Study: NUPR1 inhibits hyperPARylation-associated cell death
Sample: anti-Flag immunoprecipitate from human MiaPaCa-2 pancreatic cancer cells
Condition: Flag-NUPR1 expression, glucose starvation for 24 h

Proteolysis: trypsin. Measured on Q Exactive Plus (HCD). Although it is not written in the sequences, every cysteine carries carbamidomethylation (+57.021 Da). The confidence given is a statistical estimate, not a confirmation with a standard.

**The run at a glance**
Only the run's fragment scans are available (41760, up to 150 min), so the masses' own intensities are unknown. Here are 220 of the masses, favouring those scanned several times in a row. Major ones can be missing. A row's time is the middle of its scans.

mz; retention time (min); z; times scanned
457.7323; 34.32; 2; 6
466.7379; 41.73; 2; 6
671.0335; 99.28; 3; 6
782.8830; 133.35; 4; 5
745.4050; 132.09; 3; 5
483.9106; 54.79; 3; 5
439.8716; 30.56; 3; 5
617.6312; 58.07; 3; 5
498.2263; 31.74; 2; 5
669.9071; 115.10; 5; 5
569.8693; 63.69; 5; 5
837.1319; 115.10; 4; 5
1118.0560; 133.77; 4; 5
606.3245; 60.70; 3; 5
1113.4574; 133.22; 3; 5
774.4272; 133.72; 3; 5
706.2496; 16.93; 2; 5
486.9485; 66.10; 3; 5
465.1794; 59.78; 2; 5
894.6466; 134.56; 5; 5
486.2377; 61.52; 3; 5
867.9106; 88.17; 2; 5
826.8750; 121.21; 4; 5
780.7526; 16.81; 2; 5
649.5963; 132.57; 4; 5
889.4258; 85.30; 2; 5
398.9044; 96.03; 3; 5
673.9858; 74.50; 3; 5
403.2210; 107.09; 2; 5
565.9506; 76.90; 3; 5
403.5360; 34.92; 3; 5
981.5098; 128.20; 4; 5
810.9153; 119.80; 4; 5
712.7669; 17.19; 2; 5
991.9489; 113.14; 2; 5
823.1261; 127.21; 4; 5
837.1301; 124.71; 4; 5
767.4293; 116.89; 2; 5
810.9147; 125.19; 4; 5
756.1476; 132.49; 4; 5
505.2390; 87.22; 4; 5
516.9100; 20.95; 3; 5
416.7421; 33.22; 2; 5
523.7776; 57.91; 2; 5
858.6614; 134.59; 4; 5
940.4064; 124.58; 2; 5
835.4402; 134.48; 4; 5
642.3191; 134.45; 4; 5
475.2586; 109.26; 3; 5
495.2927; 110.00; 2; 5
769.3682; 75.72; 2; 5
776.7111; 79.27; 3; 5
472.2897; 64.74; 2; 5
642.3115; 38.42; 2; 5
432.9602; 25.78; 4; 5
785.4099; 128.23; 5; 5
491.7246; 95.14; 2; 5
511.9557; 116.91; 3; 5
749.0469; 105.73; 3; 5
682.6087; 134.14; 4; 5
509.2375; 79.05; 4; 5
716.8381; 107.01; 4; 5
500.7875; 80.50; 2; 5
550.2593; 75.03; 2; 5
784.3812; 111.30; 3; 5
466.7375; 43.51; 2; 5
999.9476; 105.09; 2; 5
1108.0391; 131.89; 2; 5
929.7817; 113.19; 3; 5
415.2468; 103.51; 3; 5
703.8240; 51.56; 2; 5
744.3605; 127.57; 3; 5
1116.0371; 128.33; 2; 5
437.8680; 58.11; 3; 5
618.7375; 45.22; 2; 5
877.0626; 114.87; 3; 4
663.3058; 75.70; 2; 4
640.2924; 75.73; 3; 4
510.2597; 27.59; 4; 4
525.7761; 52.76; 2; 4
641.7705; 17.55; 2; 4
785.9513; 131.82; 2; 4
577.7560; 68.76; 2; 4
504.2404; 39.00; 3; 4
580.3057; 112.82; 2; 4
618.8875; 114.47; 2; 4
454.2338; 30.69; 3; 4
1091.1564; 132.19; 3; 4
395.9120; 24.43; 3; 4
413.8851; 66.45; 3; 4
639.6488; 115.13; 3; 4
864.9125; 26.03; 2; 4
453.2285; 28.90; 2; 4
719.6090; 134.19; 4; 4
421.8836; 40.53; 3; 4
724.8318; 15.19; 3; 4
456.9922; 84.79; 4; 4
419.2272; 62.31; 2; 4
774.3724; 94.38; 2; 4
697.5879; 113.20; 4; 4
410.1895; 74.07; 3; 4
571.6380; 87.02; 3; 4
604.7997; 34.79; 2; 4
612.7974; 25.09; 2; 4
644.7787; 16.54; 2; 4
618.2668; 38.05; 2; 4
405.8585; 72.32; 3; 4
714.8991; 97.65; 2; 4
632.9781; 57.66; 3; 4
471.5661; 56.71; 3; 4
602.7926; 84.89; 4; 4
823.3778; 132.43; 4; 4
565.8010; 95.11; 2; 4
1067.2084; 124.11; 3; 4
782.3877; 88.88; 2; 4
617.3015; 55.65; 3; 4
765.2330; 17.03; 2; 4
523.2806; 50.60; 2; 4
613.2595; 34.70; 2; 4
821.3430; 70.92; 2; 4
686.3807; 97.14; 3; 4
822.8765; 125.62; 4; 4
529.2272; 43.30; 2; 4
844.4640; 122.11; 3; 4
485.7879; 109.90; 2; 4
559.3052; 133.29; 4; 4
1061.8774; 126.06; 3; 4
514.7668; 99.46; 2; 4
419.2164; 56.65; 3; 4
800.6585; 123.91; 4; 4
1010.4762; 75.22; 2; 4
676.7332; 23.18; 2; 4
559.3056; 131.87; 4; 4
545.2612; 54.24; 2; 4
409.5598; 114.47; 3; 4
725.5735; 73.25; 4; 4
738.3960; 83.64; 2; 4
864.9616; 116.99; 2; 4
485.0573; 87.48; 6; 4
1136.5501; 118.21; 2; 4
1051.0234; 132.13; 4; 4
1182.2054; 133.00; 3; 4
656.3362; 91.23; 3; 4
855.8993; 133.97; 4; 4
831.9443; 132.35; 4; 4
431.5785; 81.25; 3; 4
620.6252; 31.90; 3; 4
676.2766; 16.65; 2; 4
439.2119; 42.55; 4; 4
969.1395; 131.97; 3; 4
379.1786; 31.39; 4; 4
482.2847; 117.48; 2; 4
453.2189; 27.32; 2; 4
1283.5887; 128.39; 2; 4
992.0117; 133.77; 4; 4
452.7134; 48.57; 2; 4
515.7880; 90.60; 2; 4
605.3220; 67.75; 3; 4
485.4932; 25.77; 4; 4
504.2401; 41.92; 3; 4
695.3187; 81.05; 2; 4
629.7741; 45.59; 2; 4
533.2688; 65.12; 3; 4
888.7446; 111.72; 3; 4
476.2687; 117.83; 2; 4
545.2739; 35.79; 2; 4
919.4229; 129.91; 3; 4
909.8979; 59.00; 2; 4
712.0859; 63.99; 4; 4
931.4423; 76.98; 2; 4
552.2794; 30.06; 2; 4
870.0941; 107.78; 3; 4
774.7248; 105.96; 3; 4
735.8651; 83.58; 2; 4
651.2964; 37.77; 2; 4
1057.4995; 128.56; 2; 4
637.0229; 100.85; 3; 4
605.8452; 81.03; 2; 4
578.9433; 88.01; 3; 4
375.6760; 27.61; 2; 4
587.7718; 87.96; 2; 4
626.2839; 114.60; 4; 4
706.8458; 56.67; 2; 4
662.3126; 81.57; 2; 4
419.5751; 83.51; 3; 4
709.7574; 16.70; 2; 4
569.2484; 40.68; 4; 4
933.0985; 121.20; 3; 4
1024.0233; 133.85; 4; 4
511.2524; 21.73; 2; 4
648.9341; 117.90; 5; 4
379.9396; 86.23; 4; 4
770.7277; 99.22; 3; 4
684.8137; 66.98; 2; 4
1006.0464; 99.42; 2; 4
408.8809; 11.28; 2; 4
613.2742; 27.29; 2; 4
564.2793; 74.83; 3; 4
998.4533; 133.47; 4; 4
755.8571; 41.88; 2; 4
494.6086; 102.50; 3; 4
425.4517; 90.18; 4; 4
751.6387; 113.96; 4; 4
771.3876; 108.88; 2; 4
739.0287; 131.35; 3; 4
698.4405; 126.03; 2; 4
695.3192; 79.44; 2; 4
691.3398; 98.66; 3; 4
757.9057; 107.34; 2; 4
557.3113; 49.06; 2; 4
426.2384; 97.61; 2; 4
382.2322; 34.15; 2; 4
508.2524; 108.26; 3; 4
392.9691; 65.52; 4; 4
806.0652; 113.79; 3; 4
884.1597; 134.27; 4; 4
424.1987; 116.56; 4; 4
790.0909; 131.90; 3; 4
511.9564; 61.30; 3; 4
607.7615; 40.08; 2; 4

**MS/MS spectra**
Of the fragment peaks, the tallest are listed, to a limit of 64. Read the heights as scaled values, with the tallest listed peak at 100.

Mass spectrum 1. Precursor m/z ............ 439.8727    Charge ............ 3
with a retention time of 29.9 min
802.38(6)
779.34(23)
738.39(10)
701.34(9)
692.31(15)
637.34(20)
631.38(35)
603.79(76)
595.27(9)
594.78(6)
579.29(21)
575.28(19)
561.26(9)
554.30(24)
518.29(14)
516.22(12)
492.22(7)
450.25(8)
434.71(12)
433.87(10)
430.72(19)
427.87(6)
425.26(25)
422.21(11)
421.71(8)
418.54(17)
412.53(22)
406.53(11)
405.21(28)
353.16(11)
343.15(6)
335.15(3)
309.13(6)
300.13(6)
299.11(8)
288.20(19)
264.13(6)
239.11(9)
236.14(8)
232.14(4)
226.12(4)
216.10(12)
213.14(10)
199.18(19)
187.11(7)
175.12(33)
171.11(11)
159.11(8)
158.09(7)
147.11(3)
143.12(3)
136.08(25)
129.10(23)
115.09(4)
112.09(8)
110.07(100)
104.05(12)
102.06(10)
Marked peaks:
imm H 110.07
y1 175.12
y3 425.26
imm Y 136.08
y4 554.30
y5-64 637.34
y2 288.20
parent-64(3+) 418.54
b4 516.22
imm M 104.05
b3 353.16
y3(2+) 213.14
imm E 102.06
y6-64 738.39
parent-18(3+) 433.87
y5 701.34
b2 239.11
imm R-17 112.09
y1-17 158.09
b5-18(2+) 300.13
b3-18 335.15
Potential peptides:
1) HTNYTM(+15.99)EHIR (99%)
From: Alpha-actinin-4 (ACTN4, O43707) (or a close relative)

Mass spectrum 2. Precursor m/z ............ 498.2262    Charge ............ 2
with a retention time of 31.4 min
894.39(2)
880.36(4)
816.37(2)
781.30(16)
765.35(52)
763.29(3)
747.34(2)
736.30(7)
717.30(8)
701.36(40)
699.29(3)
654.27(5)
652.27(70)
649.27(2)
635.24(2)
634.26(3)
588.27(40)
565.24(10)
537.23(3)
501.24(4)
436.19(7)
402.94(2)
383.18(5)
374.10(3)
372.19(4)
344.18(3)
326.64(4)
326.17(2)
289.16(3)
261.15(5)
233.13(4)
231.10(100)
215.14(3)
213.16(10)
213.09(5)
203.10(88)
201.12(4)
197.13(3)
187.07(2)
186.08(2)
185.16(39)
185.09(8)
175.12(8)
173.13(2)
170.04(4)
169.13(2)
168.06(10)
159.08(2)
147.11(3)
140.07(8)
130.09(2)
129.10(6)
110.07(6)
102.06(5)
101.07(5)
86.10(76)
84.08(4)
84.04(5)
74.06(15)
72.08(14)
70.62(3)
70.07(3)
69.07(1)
Marked peaks:
b2 231.10
a2 203.10
imm L/I 86.10
y5 652.27
y6 765.35
y6-64 701.36
y5-64 588.27
a1 74.06
y4 565.24
y1 175.12
y3 436.19
imm E-18 84.04
imm E 102.06
b2-18 213.09
y6(2+) 383.18
y5(2+) 326.64
int. IS 201.12
y4-64 501.24
b3 344.18
y5-18 634.26
y2 289.16
int. IS-28 173.13
y5-17 635.24
y6-18 747.34
y7 894.39
b3-18 326.17
Potential peptides:
1) TEISEM(+15.99)NR (99%)
From: Keratin, type II cytoskeletal 8 (KRT8, P05787) (or a close relative)

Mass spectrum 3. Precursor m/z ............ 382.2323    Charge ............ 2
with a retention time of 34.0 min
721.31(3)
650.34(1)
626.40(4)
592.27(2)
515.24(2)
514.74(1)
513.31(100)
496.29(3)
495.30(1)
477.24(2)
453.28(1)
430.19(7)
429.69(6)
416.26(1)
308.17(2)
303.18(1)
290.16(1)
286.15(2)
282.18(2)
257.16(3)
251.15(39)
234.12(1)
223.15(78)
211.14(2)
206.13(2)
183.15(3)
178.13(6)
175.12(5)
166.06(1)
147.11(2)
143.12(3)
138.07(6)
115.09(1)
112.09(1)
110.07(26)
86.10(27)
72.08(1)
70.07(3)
Marked peaks:
y5 513.31
a2 223.15
b2 251.15
imm L/I 86.10
imm H 110.07
y1 175.12
y6 626.40
imm P 70.07
y5-17 496.29
y5(2+) 257.16
int. IP-28 183.15
int. IP 211.14
y3-17 286.15
int. PIA 282.18
imm R-17 112.09
y4 416.26
y3 303.18
Potential peptides:
1) HIPIAGR (99%)
From: Actin-related protein 3 (ACTR3, P61158) (or a close relative)

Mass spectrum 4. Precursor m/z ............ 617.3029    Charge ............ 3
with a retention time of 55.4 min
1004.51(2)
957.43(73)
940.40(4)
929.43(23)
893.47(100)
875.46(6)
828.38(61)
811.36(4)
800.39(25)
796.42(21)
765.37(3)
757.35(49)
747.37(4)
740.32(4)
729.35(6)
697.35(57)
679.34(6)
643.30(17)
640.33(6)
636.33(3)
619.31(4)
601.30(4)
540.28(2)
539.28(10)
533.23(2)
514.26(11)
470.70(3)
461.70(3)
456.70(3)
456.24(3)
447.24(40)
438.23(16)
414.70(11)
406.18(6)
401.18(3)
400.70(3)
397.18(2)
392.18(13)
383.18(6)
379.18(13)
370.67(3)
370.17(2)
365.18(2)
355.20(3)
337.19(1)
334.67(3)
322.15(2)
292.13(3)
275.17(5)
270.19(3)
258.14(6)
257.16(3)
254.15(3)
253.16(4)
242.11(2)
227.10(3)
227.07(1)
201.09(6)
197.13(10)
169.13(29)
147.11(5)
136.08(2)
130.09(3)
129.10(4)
Marked peaks:
y8 893.47
b8 957.43
b7 828.38
y6 697.35
b6 757.35
y8(2+) 447.24
int. PV-28 169.13
a7 800.39
a8 929.43
y7 796.42
b5 643.30
y3 438.23
b6(2+) 379.18
b4 514.26
b7(2+) 414.70
int. PV 197.13
y4 539.28
y8-18 875.46
y5 640.33
y2-17 258.14
int. AE 201.09
a6 729.35
y6-18 679.34
b7-17(2+) 406.18
y1 147.11
y2 275.17
b7-17 811.36
b8-17 940.40
b6-17 740.32
b2-17 253.16
y1-18 129.10
int. PVGTTY 619.31
int. RED 401.18
int. PVG 254.15
b6-17(2+) 370.67
y2-18 257.16
b8-17(2+) 470.70
int. YQ 292.13
y1-17 130.09
int. PVGTT 456.24
int. PVGT 355.20
b2 270.19
int. EP 227.10
b5(2+) 322.15
imm Y 136.08
b6-18(2+) 370.17
y9-18 1004.51
Potential peptides:
1) LREDENAEPVGTTYQK (99%)
From: Drebrin (DBN1, Q16643)

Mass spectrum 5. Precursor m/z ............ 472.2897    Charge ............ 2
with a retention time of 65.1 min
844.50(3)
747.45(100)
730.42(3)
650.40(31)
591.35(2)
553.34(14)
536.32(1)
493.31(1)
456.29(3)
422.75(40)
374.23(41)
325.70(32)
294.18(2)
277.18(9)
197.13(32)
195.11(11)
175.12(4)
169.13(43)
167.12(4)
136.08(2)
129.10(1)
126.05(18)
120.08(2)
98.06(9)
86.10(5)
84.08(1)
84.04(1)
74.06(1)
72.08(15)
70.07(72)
Marked peaks:
y7 747.45
imm P 70.07
a2 169.13
y7(2+) 374.23
y8(2+) 422.75
y6(2+) 325.70
b2 197.13
y6 650.40
imm V 72.08
y5 553.34
int. PP 195.11
y5(2+) 277.18
imm L/I 86.10
int. PP-28 167.12
y1 175.12
y4 456.29
y8 844.50
y7-17 730.42
b3 294.18
y5-17 536.32
Potential peptides:
1) VPPPPPIAR (99%)
From: Heterogeneous nuclear ribonucleoproteins C1/C2 (HNRNPC, P07910)

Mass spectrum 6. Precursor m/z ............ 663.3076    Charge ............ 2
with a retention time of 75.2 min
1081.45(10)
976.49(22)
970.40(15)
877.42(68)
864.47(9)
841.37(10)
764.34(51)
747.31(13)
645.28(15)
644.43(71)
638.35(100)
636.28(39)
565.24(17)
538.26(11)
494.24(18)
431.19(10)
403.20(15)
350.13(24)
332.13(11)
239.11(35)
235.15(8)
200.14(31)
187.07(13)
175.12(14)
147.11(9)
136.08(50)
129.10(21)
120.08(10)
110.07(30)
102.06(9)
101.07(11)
Marked peaks:
y7 877.42
y6 764.34
imm Y 136.08
y5 636.28
b3 350.13
y8 976.49
y4 565.24
y1 175.12
y6-17 747.31
b2 187.07
imm Q 101.07
b3-18 332.13
b4-18 431.19
a1 102.06
Potential peptides:
1) EGYVLQATCER (90%)
From: Myosin phosphatase Rho-interacting protein (MPRIP, Q6WCQ1)

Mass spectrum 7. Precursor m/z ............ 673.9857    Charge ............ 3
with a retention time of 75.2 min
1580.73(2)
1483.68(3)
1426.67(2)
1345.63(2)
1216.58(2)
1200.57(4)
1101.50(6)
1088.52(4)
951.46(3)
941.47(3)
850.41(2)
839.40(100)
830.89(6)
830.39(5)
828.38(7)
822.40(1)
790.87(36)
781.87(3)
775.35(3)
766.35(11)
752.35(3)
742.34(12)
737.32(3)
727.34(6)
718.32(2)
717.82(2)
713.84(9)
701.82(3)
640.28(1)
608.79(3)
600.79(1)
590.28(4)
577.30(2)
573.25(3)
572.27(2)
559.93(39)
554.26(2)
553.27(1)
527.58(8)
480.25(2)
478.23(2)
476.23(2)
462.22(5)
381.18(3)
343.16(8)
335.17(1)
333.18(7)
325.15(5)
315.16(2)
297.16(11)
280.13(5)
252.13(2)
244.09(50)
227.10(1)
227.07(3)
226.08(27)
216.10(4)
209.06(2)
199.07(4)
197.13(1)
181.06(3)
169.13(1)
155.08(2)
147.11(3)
Marked peaks:
y15(2+) 839.40
b2 244.09
y15(3+) 559.93
y14(2+) 790.87
b2-18 226.08
y13(2+) 742.34
y12(2+) 713.84
b3 343.16
y7 828.38
y3 333.18
y9 1101.50
y15-17(2+) 830.89
y6 727.34
y15-18(2+) 830.39
y4 462.22
b3-18 325.15
y5 590.28
a2 216.10
y10 1200.57
y1 147.11
b2-17 227.07
int. PGPE 381.18
y14-18(2+) 781.87
y5-17 573.25
y13 1483.68
y8 941.47
int. PPGPEV 577.30
y14 1580.73
int. PGPEV 480.25
int. PPG 252.13
int. PPGPE 478.23
a3 315.16
y12 1426.67
int. PG 155.08
y5-18 572.27
y10(2+) 600.79
int. VP-28 169.13
int. PE 227.10
int. PGPEVC 640.28
int. VP 197.13
Potential peptides:
1) ENVPPGPEVCITHQEGEK (99%)
From: LIM domain and actin-binding protein 1 (LIMA1, Q9UHB6)

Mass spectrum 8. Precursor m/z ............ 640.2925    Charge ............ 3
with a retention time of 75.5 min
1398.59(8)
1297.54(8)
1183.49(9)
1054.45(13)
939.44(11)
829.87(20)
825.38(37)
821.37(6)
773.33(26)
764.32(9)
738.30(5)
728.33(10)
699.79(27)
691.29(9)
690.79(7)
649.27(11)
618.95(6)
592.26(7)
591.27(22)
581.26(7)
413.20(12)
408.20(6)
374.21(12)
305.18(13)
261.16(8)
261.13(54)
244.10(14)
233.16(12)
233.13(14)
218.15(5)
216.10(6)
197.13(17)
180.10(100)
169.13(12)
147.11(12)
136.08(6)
Marked peaks:
b2 261.13
y8 825.38
y13(2+) 699.79
y14(2+) 773.33
y6 591.27
y15(2+) 829.87
b2-64 197.13
a2 233.13
y10 1054.45
y3 305.18
int. LF-28 233.16
b3 374.21
y1 147.11
y8(2+) 413.20
y12(2+) 649.27
y7 728.33
y14-18(2+) 764.32
y13-17(2+) 691.29
y11 1183.49
y12 1297.54
int. LF 261.16
y13 1398.59
y13-18(2+) 690.79
int. TN 216.10
int. M(+15.99)LF 408.20
y15-17(2+) 821.37
y2 218.15
Potential peptides:
1) IM(+15.99)LFTNEDNPHGNDSAK (99%)
From: X-ray repair cross-complementing protein 6 (XRCC6, P12956)

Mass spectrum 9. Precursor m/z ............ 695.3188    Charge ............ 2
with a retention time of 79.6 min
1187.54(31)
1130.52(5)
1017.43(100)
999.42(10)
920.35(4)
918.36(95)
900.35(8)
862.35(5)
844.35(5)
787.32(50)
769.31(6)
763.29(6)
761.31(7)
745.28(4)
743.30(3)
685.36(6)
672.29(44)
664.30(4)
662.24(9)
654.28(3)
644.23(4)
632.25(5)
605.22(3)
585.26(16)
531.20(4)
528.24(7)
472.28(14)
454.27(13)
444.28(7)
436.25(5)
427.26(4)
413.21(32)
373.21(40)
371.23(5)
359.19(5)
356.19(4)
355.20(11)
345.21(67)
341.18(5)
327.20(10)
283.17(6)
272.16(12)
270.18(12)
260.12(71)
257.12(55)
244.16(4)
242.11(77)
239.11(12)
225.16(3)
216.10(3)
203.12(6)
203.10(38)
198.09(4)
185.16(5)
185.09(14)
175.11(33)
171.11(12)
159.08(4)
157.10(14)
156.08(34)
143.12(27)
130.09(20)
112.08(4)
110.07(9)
Marked peaks:
y10 1017.43
y9 918.36
b3-18 242.11
b3 260.12
a4 345.21
y2 257.12
y8 787.32
y7 672.29
b4 373.21
b2 203.10
y1 156.08
a2 175.11
y4 413.21
y12 1187.54
int. GI-28 143.12
y6 585.26
int. GV 157.10
b2-18 185.09
b5 472.28
b5-18 454.27
int. GI 171.11
int. GIV 270.18
y2-18 239.11
int. TGI 272.16
b4-18 355.20
y10-18 999.42
imm H 110.07
y9-18 900.35
a5 444.28
y5 528.24
y8-18 769.31
int. TGIV 371.23
y11 1130.52
int. TG 159.08
y3 356.19
y7-18 654.28
Potential peptides:
1) TTGIVMDSGDGVTH (99%)
From: Actin, cytoplasmic 1 (ACTB, P60709) (or a close relative)

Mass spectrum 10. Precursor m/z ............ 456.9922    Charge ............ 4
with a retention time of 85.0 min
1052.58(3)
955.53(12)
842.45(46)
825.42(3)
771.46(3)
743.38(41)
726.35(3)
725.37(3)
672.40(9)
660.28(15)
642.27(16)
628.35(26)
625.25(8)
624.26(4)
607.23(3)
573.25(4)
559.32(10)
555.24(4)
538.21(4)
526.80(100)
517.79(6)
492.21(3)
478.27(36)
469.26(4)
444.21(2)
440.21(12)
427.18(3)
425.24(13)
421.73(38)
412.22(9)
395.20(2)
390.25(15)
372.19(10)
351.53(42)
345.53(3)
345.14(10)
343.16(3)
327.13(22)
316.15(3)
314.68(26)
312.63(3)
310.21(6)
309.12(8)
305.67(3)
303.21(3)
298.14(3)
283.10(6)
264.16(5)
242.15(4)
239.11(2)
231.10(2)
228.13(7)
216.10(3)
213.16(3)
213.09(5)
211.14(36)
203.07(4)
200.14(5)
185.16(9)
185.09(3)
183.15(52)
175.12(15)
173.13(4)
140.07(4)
Marked peaks:
y9(2+) 526.80
int. LP-28 183.15
y7 842.45
y9(3+) 351.53
y6 743.38
y7(2+) 421.73
y8(2+) 478.27
int. LP 211.14
y5(2+) 314.68
y5 628.35
b3-18 327.13
b6-18 642.27
y3 390.25
b6 660.28
y1 175.12
int. PLVD 425.24
b4-18 440.21
y8 955.53
y6(2+) 372.19
b3 345.14
int. LV-28 185.16
int. NL 228.13
y9-18(2+) 517.79
int. PLV 310.21
y4(2+) 264.16
b2-18 213.09
int. NL-28 200.14
b5-18 555.24
y8-18(2+) 469.26
b5 573.25
int. DS 203.07
int. LV 213.16
int. LDS-18 298.14
int. LDS 316.15
int. NLD 343.16
int. TN 216.10
y6-17 726.35
y2 303.21
y9 1052.58
y5-18(2+) 305.67
y7-17 825.42
y6-18 725.37
int. TNLD 444.21
int. TH 239.11
b2 231.10
Potential peptides:
1) ETNLDSLPLVDTHSKR (99%)
From: Vimentin (VIM, P08670)

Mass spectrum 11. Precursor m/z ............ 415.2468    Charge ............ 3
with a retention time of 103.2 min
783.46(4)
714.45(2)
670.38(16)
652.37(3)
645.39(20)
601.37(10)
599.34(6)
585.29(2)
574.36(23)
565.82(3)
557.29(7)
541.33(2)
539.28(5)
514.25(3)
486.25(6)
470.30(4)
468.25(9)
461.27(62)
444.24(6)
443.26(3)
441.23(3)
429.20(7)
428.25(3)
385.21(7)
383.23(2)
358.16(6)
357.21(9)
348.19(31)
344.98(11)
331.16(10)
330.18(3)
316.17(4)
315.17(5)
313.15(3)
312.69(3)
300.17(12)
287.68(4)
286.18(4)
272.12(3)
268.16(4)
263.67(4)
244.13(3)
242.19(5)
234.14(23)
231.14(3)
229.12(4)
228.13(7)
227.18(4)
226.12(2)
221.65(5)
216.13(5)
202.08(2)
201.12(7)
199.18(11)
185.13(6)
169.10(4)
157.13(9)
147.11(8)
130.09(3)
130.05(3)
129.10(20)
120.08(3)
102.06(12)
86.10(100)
Marked peaks:
imm L/I 86.10
y4 461.27
y3 348.19
y2 234.14
y5 574.36
y6 645.39
y1-18 129.10
b6 670.38
b5(2+) 300.17
imm E 102.06
int. LL-28 199.18
y3-17 331.16
b3 357.21
int. AL-28 157.13
y1 147.11
int. DLEA 429.20
int. LN 228.13
int. DL-28 201.12
int. AL 185.13
int. DLE 358.16
b5 599.34
y4-17 444.24
int. KDLE 486.25
y2-18 216.13
b2 242.19
int. LNS 315.17
int. DL 229.12
int. LL 227.18
b4 470.30
y5(2+) 287.68
b7 783.46
int. LLNS 428.25
b6-18 652.37
int. KD 244.13
y4(2+) 231.14
y4-18 443.26
y1-17 130.09
y10(2+) 565.82
y3-18 330.18
int. NS 202.08
b7-18(2+) 383.23
Potential peptides:
1) LKDLEALLNSK (99%)
From: Prelamin-A/C (LMNA, P02545)

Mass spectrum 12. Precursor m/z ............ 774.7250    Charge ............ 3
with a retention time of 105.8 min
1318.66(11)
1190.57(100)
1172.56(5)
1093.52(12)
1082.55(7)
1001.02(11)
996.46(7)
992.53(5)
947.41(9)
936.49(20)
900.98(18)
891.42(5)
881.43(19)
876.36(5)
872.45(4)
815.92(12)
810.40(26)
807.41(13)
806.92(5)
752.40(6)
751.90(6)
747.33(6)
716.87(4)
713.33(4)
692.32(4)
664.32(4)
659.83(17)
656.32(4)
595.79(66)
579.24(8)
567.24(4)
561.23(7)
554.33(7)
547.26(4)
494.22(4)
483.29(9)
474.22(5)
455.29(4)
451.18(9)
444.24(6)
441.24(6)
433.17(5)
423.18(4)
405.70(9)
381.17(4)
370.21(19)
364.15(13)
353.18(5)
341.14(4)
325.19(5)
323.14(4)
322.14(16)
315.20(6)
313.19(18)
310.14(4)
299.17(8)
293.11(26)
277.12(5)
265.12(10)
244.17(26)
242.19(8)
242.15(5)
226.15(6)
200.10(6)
Marked peaks:
y12 1190.57
y12(2+) 595.79
y8 810.40
y2 244.17
int. YE 293.11
y19(2+) 936.49
y9 881.43
int. AGIQ 370.21
y18(2+) 900.98
int. IQA 313.19
y13(2+) 659.83
b3 322.14
y16-17(2+) 807.41
int. AYE 364.15
y16(2+) 815.92
y11 1093.52
y20(2+) 1001.02
y13 1318.66
int. YE-28 265.12
y8(2+) 405.70
b4 451.18
int. GIQ 299.17
b6 579.24
int. LK 242.19
b6-18 561.23
y10 996.46
y21(2+) 1082.55
y4 444.24
int. QA 200.10
y2-18 226.15
y15(2+) isotope 752.40
y3 315.20
y15(2+) 751.90
y16-18(2+) 806.92
y12-18 1172.56
int. IQ 242.15
b9 891.42
b4-18 433.17
int. PGPDEA 567.24
y11(2+) 547.26
b7 692.32
int. PPD 310.14
int. DAPG 341.14
a7 664.32
Potential peptides:
1) SAYEAGIQALKPPDAPGPDEAPK (99%)
From: Neurabin-2 (PPP1R9B, Q96SB3)

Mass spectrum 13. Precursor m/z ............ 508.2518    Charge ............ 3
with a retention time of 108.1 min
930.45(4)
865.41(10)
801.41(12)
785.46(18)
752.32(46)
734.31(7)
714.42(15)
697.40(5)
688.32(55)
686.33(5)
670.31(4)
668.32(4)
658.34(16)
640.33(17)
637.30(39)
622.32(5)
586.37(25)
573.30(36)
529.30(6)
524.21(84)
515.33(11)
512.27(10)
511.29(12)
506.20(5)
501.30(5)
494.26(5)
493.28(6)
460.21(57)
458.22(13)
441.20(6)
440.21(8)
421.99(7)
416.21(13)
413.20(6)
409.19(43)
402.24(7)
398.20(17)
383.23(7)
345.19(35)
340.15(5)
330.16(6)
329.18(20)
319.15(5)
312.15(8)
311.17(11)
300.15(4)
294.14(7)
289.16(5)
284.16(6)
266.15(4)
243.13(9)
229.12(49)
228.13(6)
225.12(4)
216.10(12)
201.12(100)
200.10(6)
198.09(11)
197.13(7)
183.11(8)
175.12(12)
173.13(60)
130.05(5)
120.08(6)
Marked peaks:
b2 201.12
y4 524.21
a2 173.13
y4-64 460.21
y6-64 688.32
int. ID 229.12
y6 752.32
y3 409.19
y5 637.30
y5-64 573.30
y3-64 345.19
b3 329.18
b6-18 640.33
b4-18 398.20
b6 658.34
b4 416.21
int. QSLE 458.22
b5-18 511.29
int. QS 216.10
y7-64 801.41
y1 175.12
b3-18 311.17
int. QS-18 198.09
b5-17 512.27
y7 865.41
int. LE 243.13
b3-17 312.15
b2-18 183.11
y6-18 734.31
b5 529.30
int. VQ 228.13
y5(2+) 319.15
a5 501.30
y4-18 506.20
y8-64 930.45
int. LE-18 225.12
Potential peptides:
1) TVQSLEIDLDSM(+15.99)R (99%)
From: Keratin, type I cytoskeletal 18 (KRT18, P05783) (or a close relative)

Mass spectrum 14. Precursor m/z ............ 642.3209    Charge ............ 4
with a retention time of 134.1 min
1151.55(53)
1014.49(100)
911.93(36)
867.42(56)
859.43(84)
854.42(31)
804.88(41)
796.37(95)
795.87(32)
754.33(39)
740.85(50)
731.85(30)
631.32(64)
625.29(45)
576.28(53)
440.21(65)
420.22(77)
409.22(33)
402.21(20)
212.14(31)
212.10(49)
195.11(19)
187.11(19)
Marked peaks:
y8 1014.49
y13-17(2+) 796.37
b7 859.43
b3 420.22
int. PNID 440.21
b5 631.32
y7 867.42
y9(2+) 576.28
y9 1151.55
y12(2+) 740.85
int. PN 212.10
y5 625.29
y13(2+) 804.88
y6 754.33
y15(2+) 911.93
y3 409.22
y13-18(2+) 795.87
y14(2+) 854.42
y12-18(2+) 731.85
b3-18 402.21
Potential peptides:
1) KYQPNIDVQESIHFLESEFSR (99%)
From: CD109 antigen (CD109, Q6YHK3)

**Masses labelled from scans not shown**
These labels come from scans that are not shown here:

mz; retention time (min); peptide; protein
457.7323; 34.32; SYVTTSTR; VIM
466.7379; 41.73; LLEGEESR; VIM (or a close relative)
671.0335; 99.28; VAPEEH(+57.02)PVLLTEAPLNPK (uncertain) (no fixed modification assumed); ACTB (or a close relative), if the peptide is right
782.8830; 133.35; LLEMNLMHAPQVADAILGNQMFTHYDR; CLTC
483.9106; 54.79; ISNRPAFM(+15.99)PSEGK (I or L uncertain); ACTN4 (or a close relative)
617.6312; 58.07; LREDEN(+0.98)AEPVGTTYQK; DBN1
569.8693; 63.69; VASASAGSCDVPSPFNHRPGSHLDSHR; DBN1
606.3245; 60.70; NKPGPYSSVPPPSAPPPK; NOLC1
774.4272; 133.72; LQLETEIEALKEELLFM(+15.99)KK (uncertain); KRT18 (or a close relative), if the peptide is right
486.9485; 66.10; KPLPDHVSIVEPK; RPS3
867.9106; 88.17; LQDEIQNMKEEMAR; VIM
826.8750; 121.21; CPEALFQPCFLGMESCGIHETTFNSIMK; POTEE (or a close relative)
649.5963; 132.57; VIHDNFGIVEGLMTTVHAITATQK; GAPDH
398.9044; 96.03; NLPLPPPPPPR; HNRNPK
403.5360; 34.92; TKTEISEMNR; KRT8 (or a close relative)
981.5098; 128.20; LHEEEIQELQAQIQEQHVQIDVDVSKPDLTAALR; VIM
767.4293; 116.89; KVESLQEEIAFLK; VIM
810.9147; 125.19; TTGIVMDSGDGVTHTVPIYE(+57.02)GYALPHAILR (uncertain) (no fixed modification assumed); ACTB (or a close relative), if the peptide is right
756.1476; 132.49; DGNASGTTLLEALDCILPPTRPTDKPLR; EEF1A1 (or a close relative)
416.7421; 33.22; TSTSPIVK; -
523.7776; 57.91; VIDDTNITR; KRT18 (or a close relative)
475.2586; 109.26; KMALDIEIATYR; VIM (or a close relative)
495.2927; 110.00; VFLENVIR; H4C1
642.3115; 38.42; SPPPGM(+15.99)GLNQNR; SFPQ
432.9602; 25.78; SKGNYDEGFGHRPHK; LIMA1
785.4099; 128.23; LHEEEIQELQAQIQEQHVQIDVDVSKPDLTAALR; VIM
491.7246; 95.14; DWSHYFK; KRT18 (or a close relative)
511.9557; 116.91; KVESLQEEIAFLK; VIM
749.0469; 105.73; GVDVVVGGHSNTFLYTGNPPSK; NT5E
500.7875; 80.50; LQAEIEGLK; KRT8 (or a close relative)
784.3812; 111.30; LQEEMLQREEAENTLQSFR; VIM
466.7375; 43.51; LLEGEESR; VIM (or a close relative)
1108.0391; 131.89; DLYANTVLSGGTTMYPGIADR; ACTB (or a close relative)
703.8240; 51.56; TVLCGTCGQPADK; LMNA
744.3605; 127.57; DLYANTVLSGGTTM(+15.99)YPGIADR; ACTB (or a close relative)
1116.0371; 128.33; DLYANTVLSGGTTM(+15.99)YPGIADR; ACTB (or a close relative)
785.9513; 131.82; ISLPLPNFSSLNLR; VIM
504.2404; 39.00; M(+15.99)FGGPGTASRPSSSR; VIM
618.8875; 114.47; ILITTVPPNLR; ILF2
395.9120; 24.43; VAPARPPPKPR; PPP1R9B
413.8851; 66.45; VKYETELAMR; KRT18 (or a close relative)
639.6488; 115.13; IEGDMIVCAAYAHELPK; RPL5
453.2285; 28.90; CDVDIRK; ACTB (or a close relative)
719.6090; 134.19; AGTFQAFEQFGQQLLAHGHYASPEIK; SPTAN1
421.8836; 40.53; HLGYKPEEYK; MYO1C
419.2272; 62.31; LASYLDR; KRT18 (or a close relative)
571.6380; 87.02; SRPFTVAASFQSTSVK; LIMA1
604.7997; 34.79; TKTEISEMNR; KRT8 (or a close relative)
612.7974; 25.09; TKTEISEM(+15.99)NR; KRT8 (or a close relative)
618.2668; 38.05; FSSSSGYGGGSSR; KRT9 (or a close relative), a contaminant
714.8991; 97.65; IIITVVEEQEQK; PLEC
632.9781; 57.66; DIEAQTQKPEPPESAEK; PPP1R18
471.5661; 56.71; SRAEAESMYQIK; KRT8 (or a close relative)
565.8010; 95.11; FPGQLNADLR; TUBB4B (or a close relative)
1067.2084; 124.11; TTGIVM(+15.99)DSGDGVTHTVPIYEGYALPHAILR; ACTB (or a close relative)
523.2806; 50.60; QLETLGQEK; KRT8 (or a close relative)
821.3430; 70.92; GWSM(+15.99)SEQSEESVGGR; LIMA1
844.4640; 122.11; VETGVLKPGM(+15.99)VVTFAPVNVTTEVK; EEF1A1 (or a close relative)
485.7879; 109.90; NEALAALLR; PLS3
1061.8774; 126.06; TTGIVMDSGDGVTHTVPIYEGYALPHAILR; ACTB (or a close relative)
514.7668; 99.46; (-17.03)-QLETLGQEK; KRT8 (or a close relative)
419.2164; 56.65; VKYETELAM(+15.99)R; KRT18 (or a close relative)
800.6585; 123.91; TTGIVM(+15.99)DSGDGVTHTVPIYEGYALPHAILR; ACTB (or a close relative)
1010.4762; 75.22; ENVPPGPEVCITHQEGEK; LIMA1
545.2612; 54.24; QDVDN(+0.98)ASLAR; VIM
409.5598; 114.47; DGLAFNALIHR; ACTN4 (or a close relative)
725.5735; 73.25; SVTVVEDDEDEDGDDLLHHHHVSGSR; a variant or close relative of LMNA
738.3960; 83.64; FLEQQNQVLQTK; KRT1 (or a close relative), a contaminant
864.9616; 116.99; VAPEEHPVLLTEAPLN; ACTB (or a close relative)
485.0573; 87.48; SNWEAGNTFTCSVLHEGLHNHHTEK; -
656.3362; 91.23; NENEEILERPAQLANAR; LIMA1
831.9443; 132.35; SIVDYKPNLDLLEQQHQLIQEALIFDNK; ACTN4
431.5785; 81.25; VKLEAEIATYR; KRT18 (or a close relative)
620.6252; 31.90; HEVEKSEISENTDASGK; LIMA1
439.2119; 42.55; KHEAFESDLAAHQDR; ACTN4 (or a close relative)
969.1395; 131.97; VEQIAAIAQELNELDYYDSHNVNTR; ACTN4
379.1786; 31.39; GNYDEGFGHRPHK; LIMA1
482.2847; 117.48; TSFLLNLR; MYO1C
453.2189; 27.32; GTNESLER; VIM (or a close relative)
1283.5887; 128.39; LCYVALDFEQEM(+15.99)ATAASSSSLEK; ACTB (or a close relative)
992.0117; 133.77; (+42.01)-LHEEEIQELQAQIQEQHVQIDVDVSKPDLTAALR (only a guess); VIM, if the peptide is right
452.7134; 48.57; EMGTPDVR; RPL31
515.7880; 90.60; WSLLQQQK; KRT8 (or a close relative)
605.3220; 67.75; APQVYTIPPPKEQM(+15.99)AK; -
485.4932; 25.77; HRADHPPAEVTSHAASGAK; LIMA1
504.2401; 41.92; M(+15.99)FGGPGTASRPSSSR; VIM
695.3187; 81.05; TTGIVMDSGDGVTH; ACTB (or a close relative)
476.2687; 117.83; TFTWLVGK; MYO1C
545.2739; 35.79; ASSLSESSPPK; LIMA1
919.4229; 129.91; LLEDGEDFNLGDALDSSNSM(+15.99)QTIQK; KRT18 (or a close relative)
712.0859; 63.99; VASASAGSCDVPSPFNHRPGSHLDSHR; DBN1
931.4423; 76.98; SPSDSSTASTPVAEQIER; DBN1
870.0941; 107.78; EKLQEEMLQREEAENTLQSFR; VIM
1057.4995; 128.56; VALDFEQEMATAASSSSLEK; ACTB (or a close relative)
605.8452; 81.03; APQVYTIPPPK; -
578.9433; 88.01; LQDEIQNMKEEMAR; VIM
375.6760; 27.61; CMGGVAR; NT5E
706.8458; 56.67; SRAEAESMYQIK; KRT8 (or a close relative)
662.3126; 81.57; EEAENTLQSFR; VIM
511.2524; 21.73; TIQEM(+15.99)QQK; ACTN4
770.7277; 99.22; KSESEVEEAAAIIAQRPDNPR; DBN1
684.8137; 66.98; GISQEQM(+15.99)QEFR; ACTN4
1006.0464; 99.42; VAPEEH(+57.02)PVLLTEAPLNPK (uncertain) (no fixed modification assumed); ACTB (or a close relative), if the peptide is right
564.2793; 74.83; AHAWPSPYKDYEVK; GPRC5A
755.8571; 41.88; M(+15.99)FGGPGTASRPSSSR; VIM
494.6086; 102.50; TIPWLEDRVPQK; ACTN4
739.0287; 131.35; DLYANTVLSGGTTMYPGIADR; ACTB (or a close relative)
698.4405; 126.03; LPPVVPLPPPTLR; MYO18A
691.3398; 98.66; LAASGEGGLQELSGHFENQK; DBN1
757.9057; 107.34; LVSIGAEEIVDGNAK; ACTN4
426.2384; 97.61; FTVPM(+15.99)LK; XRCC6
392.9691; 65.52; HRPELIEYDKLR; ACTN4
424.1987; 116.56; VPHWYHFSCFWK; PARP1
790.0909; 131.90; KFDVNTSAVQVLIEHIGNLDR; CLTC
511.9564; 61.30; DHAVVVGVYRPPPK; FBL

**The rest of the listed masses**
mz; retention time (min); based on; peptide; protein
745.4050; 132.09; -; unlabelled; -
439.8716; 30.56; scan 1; HTNYTM(+15.99)EHIR; ACTN4 (or a close relative)
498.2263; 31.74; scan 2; TEISEM(+15.99)NR; KRT8 (or a close relative)
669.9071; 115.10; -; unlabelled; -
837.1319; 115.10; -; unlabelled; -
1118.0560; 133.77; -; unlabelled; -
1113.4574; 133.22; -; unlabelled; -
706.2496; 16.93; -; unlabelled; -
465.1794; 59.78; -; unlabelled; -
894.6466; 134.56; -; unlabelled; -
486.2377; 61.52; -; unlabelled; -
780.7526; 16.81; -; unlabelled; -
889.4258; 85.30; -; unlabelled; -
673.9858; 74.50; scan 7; ENVPPGPEVCITHQEGEK; LIMA1
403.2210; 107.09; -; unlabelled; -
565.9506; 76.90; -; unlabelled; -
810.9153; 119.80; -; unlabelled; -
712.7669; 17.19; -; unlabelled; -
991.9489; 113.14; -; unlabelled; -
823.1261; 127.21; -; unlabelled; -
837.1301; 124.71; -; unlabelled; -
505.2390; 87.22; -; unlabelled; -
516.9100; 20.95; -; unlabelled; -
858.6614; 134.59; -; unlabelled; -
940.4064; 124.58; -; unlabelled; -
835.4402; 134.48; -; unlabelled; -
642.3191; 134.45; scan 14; KYQPNIDVQESIHFLESEFSR; CD109
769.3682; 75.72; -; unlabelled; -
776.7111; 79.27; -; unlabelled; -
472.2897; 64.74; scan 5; VPPPPPIAR; HNRNPC
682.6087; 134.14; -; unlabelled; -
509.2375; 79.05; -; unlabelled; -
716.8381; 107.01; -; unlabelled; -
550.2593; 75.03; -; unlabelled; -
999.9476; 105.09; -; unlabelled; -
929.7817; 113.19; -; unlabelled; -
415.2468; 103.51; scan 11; LKDLEALLNSK; LMNA
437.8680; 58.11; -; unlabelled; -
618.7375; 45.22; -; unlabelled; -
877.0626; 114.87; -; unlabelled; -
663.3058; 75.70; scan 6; EGYVLQATCER; MPRIP
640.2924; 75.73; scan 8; IM(+15.99)LFTNEDNPHGNDSAK; XRCC6
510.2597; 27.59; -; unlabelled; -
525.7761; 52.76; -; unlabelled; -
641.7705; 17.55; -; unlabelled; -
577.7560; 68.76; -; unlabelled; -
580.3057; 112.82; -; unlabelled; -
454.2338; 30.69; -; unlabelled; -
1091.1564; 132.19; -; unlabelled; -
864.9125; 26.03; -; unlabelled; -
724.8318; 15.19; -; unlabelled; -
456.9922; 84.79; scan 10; ETNLDSLPLVDTHSKR; VIM
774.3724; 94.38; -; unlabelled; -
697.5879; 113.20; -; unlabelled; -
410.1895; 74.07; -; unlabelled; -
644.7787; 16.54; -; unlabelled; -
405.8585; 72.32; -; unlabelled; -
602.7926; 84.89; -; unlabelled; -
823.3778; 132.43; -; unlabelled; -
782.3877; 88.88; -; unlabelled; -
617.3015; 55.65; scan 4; LREDENAEPVGTTYQK; DBN1
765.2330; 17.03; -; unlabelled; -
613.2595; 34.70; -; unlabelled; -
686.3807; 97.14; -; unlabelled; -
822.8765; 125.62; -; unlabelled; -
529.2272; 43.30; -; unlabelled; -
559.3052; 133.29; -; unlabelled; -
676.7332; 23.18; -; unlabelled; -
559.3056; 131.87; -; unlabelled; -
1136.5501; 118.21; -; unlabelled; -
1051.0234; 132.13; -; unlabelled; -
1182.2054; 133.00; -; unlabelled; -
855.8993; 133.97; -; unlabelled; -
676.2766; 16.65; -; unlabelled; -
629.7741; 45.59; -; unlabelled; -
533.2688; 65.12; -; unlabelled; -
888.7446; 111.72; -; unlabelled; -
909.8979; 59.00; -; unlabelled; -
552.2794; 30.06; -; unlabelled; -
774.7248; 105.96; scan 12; SAYEAGIQALKPPDAPGPDEAPK; PPP1R9B
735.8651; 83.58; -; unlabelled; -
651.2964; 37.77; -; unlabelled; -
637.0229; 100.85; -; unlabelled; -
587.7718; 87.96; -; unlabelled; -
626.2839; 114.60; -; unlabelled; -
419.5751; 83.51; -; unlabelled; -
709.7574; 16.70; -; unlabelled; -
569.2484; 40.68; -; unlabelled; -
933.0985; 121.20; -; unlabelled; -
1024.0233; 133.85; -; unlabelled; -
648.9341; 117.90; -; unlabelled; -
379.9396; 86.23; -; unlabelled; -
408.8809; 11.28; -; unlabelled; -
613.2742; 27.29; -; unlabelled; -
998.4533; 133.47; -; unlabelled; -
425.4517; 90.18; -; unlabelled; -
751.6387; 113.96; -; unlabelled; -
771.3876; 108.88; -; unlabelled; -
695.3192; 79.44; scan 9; TTGIVMDSGDGVTH; ACTB (or a close relative)
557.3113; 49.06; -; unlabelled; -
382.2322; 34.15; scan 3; HIPIAGR; ACTR3 (or a close relative)
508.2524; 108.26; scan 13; TVQSLEIDLDSM(+15.99)R; KRT18 (or a close relative)
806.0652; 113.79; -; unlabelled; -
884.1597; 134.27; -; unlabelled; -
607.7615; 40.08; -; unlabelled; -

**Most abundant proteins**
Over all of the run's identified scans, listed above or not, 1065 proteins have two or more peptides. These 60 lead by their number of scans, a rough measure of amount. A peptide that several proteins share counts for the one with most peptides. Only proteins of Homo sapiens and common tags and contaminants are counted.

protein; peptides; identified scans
Actin, cytoplasmic 1 (ACTB, P60709); 105; 1516
Vimentin (VIM, P08670); 99; 1211
Plectin (PLEC, Q15149); 259; 463
Keratin, type II cytoskeletal 8 (KRT8, P05787); 52; 421
Alpha-actinin-4 (ACTN4, O43707); 79; 350
Keratin, type I cytoskeletal 18 (KRT18, P05783); 47; 310
LIM domain and actin-binding protein 1 (LIMA1, Q9UHB6); 67; 240
Unconventional myosin-XVIIIa (MYO18A, Q92614); 114; 234
Spectrin alpha chain, non-erythrocytic 1 (SPTAN1, Q13813); 134; 214
Filamin-B (FLNB, O75369); 116; 211
Spectrin beta chain, non-erythrocytic 1 (SPTBN1, Q01082); 114; 193
Prelamin-A/C (LMNA, P02545); 53; 167
Filamin-A (FLNA, P21333); 95; 158
DNA-dependent protein kinase catalytic subunit (PRKDC, P78527); 113; 154
Drebrin (DBN1, Q16643); 34; 135
Poly [ADP-ribose] polymerase 1 (PARP1, P09874); 59; 134
Clathrin heavy chain 1 (CLTC, Q00610); 64; 117
5'-nucleotidase (NT5E, P21589); 29; 102
Neuroblast differentiation-associated protein AHNAK (AHNAK, Q09666); 87; 98
Heat shock cognate 71 kDa protein (HSPA8, P11142); 35; 96
Supervillin (SVIL, O95425); 65; 93
Unconventional myosin-Ic (MYO1C, O00159); 45; 90
F-actin-capping protein subunit beta (CAPZB, P47756); 27; 88
X-ray repair cross-complementing protein 6 (XRCC6, P12956); 36; 85
Alpha-actinin-1 (ACTN1, P12814); 37; 80
Keratin, type II cytoskeletal 1 (KRT1, P04264), a common contaminant; 30; 72
Pre-mRNA-processing-splicing factor 8 (PRPF8, Q6P2Q9); 58; 71
U5 small nuclear ribonucleoprotein 200 kDa helicase (SNRNP200, O75643); 57; 69
Heterogeneous nuclear ribonucleoproteins A2/B1 (HNRNPA2B1, P22626); 24; 69
Myoferlin (MYOF, Q9NZM1); 57; 68
Src substrate cortactin (CTTN, Q14247); 33; 67
Elongation factor 1-alpha 1 (EEF1A1, P68104) (or a close relative); 22; 65
Nucleoprotein TPR (TPR, P12270); 51; 64
Heat shock protein HSP 90-beta (HSP90AB1, P08238); 35; 64
Keratin, type I cytoskeletal 19 (KRT19, P08727); 26; 64
Keratin, type I cytoskeletal 9 (KRT9, P35527), a common contaminant; 27; 62
Protein phosphatase 1 regulatory subunit 12A (PPP1R12A, O14974); 44; 61
Tubulin beta-4B chain (TUBB4B, P68371) (or a close relative); 23; 59
CD109 antigen (CD109, Q6YHK3); 32; 58
Polyadenylate-binding protein 1 (PABPC1, P11940); 29; 58
Lamin-B1 (LMNB1, P20700); 37; 57
Tight junction protein 1 (TJP1, Q07157); 41; 56
Actin-related protein 2/3 complex subunit 2 (ARPC2, O15144); 21; 56
Myosin-9 (MYH9, P35579); 44; 55
Actin-related protein 3 (ACTR3, P61158); 21; 55
Inositol 1,4,5-trisphosphate-gated calcium channel ITPR3 (ITPR3, Q14573); 44; 54
Plastin-3 (PLS3, P13797); 28; 53
Tubulin alpha-1A chain (TUBA1A, Q71U36) (or a close relative); 25; 52
Heterogeneous nuclear ribonucleoprotein M (HNRNPM, P52272); 32; 51
Keratin, type I cytoskeletal 10 (KRT10, P13645), a common contaminant; 24; 50
ATP-dependent RNA helicase A (DHX9, Q08211); 33; 49
F-actin-capping protein subunit alpha-1 (CAPZA1, P52907); 17; 49
Lamina-associated polypeptide 2, isoform alpha (TMPO, P42166); 26; 48
X-ray repair cross-complementing protein 5 (XRCC5, P13010); 24; 48
Heterogeneous nuclear ribonucleoprotein L (HNRNPL, P14866); 19; 48
Kinesin-like protein KIF23 (KIF23, Q02241); 32; 47
Ezrin (EZR, P15311); 29; 47
Histone H4 (H4C1, P62805); 12; 47
DNA ligase 3 (LIG3, P49916); 33; 45
Nucleolar RNA helicase 2 (DDX21, Q9NR30); 30; 45